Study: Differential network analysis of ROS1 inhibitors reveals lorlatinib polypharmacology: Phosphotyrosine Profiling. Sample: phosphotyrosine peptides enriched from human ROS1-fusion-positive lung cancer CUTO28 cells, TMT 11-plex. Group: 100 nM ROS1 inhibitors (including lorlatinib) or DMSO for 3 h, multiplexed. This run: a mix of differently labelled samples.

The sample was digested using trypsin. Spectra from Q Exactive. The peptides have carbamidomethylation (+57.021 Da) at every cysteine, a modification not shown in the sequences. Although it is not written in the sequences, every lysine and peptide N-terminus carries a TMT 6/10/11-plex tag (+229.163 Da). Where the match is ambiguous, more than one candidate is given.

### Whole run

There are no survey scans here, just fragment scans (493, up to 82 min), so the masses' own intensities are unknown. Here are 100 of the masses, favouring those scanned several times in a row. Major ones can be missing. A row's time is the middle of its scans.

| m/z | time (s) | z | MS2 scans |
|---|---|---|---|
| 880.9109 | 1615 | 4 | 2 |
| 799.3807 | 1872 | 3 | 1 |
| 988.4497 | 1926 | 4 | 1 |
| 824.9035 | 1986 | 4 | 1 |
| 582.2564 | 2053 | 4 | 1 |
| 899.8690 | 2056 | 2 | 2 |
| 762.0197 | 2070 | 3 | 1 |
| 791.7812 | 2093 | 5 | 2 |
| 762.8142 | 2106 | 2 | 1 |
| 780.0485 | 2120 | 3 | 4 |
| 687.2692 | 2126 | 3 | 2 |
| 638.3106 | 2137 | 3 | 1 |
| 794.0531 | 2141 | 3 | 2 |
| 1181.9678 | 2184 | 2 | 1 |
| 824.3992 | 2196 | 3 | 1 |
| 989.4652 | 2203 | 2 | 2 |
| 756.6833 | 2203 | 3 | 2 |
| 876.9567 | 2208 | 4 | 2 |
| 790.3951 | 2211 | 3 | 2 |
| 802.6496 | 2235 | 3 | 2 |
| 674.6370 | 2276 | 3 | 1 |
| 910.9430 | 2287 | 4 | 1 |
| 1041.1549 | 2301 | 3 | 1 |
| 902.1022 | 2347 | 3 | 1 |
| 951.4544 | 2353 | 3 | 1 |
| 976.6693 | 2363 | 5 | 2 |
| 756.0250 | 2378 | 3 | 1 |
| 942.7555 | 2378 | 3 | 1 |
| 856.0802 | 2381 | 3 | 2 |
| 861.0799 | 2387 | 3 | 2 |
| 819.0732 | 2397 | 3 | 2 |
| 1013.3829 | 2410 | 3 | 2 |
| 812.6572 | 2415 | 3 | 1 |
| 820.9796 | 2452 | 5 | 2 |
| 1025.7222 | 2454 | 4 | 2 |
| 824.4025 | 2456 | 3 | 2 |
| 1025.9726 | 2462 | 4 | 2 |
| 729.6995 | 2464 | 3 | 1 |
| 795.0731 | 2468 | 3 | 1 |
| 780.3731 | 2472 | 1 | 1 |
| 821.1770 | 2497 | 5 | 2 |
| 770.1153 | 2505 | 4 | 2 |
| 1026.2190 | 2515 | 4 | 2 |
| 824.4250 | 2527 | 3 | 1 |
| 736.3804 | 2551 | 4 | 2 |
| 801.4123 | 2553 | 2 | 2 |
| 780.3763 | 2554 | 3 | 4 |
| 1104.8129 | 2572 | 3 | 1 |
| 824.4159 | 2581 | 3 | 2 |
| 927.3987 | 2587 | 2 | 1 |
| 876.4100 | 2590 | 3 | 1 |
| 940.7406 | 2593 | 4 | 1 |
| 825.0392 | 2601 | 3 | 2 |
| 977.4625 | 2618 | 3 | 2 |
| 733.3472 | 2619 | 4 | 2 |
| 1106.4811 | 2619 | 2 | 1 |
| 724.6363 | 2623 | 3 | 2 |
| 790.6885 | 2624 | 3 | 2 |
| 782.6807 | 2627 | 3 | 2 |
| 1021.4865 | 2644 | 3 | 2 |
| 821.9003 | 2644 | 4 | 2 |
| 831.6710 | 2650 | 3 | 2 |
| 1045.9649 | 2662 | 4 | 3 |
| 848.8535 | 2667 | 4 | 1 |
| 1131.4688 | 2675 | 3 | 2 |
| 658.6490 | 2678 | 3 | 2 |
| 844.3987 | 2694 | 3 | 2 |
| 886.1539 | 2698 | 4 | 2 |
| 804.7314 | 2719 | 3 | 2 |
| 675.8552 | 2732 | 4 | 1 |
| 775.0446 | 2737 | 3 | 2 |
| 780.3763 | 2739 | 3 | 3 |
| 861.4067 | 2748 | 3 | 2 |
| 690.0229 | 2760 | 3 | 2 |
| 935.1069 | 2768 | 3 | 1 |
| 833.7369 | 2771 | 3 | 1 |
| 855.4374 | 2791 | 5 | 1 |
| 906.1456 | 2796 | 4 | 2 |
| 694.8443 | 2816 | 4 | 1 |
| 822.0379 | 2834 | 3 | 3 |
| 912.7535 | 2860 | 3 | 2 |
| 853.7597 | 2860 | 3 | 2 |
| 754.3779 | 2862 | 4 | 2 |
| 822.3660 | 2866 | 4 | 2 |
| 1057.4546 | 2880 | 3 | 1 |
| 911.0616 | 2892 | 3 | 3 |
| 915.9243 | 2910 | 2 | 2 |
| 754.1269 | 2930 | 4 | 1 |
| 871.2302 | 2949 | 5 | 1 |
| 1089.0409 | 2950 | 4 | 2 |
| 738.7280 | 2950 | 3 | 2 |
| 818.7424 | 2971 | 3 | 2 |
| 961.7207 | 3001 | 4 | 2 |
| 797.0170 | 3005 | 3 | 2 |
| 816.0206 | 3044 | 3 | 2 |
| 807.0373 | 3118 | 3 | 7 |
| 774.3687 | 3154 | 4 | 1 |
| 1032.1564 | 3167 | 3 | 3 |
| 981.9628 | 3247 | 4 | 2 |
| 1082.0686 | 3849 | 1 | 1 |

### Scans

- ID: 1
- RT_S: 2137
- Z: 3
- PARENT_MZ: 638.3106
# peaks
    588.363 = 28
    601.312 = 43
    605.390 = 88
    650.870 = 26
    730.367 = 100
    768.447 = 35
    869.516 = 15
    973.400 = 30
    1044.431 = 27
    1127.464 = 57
Annotated peaks:
605.390  y3
768.447  y4
869.516  y5
601.312  b5
730.367  b6
973.400  b7
1044.431  b8
588.363  y3-NH3
1127.464  b9-H2O
Suggested sequence: ADGGAEY[Phospho]ATYQTK [near certain, 99%]

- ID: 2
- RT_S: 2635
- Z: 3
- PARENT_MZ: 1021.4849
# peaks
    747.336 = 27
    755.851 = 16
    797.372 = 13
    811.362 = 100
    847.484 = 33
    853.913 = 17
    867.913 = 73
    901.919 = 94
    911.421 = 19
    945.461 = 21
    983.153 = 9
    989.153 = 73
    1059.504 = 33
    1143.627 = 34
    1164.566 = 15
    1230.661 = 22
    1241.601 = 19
Annotated peaks:
945.461  y9
1241.601  y13
747.336  b7++
811.362  b8++
867.913  b9++
911.421  b10++
1059.504  b14++
1164.566  b16++
847.484  y9-H3PO4
1143.627  y13-H3PO4
1230.661  y14-H3PO4
Suggested sequence: MKDCEY[Phospho]QQISPGAAPLPAS[Phospho]PGAR [very likely, 90%]

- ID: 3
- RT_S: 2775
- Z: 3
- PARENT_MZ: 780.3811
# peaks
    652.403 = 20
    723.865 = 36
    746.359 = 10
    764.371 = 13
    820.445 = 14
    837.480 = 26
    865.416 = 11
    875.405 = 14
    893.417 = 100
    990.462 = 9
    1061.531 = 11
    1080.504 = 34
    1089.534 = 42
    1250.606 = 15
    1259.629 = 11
Annotated peaks:
652.403  y3
837.480  y5
1080.504  y6
1250.606  y8
723.865  y10++
875.405  y13++
764.371  b6
893.417  b7
990.462  b8
1089.534  b9
1259.629  b11
820.445  y5-NH3
746.359  b6-H2O
865.416  a7
1061.531  a9
Suggested sequence: SDSASSEPVGIY[Phospho]QGFEK [very likely, 90%]

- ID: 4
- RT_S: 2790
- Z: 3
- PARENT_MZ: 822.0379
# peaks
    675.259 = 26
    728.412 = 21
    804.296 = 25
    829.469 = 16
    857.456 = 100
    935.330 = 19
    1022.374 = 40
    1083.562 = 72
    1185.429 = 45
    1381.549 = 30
Annotated peaks:
675.259  y5
804.296  y6
935.330  y7
1022.374  y8
1185.429  y9
1381.549  y11
728.412  b6
857.456  b7
1083.562  b9
Suggested sequence: GPVSGTEPEPVYSMEAADY[Phospho]R [very likely, 90%]

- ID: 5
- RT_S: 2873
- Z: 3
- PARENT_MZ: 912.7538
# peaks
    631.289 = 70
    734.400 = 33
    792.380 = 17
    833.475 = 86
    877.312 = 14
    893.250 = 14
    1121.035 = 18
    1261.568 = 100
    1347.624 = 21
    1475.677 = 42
Annotated peaks:
792.380  y6
1261.568  y10
631.289  y10++
734.400  b5
833.475  b6
1347.624  b10
1475.677  b11
Suggested sequence: VGQGYVY[Phospho]EAAQPEQDEYDIPR [very likely, 90%]

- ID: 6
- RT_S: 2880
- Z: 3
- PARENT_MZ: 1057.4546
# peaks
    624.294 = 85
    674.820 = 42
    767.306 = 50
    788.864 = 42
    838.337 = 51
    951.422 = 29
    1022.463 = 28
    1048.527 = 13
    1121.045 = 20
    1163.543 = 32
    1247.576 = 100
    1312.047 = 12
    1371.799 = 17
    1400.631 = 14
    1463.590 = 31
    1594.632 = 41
Annotated peaks:
767.306  y8
838.337  y9
951.422  y10
1022.463  y11
1247.576  y14
624.294  y14++
674.820  y15++
788.864  y17++
1048.527  b9
1163.543  b10
1463.590  b12
1594.632  b13
Suggested sequence: SSSSNLGADDGY[Phospho]MPMTPGAALAGSGSGSCR [very likely, 90%]

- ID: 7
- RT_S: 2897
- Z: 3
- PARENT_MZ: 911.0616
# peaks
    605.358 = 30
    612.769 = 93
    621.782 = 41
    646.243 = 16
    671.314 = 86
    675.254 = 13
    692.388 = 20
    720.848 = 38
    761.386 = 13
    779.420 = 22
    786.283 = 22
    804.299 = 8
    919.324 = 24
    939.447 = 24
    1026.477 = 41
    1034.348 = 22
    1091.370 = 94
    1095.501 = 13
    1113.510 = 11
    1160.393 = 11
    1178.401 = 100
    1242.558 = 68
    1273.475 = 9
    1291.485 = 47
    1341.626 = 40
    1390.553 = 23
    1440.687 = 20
Annotated peaks:
675.254  y4
804.299  y5
919.324  y6
1034.348  y7
1091.370  y8
1178.401  y9
1291.485  y10
646.243  y10++
1390.553  y11
605.358  b3
692.388  b4
779.420  b5
939.447  b6
1026.477  b7
1113.510  b8
1242.558  b9
1341.626  b10
1440.687  b11
786.283  y5-H2O
1160.393  y9-H2O
1273.475  y10-H2O
1095.501  b8-H2O
Suggested sequence: EVFSSCSSEVVLSGDDEEY[Phospho]QR [near certain, 99%]

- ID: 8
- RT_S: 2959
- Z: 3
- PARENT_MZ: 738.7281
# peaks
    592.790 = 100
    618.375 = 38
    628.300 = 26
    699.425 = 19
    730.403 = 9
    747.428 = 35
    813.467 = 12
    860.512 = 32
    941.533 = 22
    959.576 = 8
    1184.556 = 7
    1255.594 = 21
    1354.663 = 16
Annotated peaks:
618.375  y3
747.428  y4
860.512  y5
959.576  y6
699.425  b4
813.467  b5
941.533  b6
1184.556  b7
1255.594  b8
1354.663  b9
730.403  y4-NH3
Suggested sequence: LQLDNQY[Phospho]AVLENQK [near certain, 99%]

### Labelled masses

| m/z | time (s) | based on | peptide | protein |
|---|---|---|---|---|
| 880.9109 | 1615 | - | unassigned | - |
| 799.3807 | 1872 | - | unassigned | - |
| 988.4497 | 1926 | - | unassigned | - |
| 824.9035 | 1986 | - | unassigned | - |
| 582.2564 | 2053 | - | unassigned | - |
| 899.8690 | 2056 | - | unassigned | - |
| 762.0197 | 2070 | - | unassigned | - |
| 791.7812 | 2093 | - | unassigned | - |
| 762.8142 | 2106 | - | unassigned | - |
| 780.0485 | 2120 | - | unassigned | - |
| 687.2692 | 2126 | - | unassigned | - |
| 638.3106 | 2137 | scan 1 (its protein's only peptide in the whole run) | ADGGAEY[Phospho]ATYQTK | CD46 (or a close relative) (rests on one peptide) |
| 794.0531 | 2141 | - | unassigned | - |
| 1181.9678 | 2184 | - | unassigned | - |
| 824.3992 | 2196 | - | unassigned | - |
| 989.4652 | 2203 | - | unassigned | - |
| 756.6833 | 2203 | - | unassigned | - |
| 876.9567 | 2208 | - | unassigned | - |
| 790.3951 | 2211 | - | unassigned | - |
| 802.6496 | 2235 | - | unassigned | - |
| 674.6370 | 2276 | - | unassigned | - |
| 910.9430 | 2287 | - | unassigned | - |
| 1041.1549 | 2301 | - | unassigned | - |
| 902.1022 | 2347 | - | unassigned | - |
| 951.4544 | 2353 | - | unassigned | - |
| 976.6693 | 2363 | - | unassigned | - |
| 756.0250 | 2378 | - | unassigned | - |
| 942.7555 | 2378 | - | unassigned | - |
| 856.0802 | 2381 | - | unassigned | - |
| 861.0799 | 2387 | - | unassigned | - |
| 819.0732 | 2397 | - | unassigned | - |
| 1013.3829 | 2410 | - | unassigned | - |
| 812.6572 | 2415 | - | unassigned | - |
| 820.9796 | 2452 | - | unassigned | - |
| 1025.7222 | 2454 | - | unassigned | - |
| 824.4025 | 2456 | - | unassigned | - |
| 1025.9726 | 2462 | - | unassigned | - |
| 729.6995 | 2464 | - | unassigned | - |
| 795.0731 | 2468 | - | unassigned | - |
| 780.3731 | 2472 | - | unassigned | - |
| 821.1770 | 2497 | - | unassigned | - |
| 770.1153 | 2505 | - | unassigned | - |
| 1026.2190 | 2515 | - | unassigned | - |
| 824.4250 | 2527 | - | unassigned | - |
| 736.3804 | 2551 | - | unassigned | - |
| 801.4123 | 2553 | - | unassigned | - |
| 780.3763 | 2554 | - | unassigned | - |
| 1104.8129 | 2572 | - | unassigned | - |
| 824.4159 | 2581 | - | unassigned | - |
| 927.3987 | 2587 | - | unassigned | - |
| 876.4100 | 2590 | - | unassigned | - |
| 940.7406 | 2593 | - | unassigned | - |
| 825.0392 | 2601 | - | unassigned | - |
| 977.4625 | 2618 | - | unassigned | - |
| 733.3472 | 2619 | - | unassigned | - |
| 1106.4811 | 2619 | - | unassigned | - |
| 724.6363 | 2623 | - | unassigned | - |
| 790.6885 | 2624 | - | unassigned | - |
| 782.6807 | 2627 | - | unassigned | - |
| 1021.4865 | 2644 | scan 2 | MKDCEY[Phospho]QQISPGAAPLPAS[Phospho]PGAR | ZDHHC18 |
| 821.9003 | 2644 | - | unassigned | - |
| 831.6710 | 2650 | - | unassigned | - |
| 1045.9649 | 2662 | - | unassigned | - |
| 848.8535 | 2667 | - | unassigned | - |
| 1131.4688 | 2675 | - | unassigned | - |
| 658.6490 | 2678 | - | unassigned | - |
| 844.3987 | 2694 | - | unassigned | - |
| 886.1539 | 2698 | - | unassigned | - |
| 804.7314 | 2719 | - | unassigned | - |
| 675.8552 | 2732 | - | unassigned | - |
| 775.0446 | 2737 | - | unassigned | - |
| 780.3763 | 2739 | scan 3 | SDSASSEPVGIY[Phospho]QGFEK | PRKCD |
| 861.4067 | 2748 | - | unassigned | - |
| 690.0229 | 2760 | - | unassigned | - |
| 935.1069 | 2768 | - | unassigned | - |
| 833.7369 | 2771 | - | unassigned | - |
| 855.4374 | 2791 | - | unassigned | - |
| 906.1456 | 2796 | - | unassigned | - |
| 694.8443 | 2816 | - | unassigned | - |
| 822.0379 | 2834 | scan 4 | GPVSGTEPEPVYSMEAADY[Phospho]R | CTTN |
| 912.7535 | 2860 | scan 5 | VGQGYVY[Phospho]EAAQPEQDEYDIPR | BCAR1 |
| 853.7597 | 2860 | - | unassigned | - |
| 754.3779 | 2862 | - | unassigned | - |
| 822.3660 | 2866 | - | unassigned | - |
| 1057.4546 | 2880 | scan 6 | SSSSNLGADDGY[Phospho]MPMTPGAALAGSGSGSCR | IRS2 |
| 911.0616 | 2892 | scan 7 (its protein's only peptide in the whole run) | EVFSSCSSEVVLSGDDEEY[Phospho]QR | AHNAK (rests on one peptide) |
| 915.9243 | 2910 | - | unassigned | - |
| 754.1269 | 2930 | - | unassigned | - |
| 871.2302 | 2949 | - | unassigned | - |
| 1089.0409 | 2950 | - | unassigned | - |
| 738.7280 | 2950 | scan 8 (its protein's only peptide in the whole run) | LQLDNQY[Phospho]AVLENQK | CDV3 (rests on one peptide) |
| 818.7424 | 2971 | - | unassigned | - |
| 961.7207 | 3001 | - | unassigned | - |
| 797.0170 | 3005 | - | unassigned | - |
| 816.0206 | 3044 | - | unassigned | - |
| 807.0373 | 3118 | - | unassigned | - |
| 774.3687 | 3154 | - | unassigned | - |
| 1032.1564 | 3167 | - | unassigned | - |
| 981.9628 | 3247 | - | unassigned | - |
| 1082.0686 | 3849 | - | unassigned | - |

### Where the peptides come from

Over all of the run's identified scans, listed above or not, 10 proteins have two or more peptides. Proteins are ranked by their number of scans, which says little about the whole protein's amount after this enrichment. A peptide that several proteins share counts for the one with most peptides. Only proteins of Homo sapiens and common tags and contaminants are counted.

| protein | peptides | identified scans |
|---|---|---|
| Protein kinase C delta type (PRKCD, Q05655) | 6 | 16 |
| Catenin delta-1 (CTNND1, O60716) | 2 | 9 |
| Proto-oncogene tyrosine-protein kinase ROS (ROS1, P08922) | 4 | 8 |
| Src substrate cortactin (CTTN, Q14247) | 3 | 7 |
| Palmitoyltransferase ZDHHC18 (ZDHHC18, Q9NUE0) | 3 | 7 |
| GRB2-associated-binding protein 1 (GAB1, Q13480) | 2 | 6 |
| Insulin receptor substrate 2 (IRS2, Q9Y4H2) | 3 | 5 |
| CUB domain-containing protein 1 (CDCP1, Q9H5V8) | 2 | 4 |
| Disintegrin and metalloproteinase domain-containing protein 9 (ADAM9, Q13443) | 2 | 2 |
| Breast cancer anti-estrogen resistance protein 1 (BCAR1, P56945) | 2 | 2 |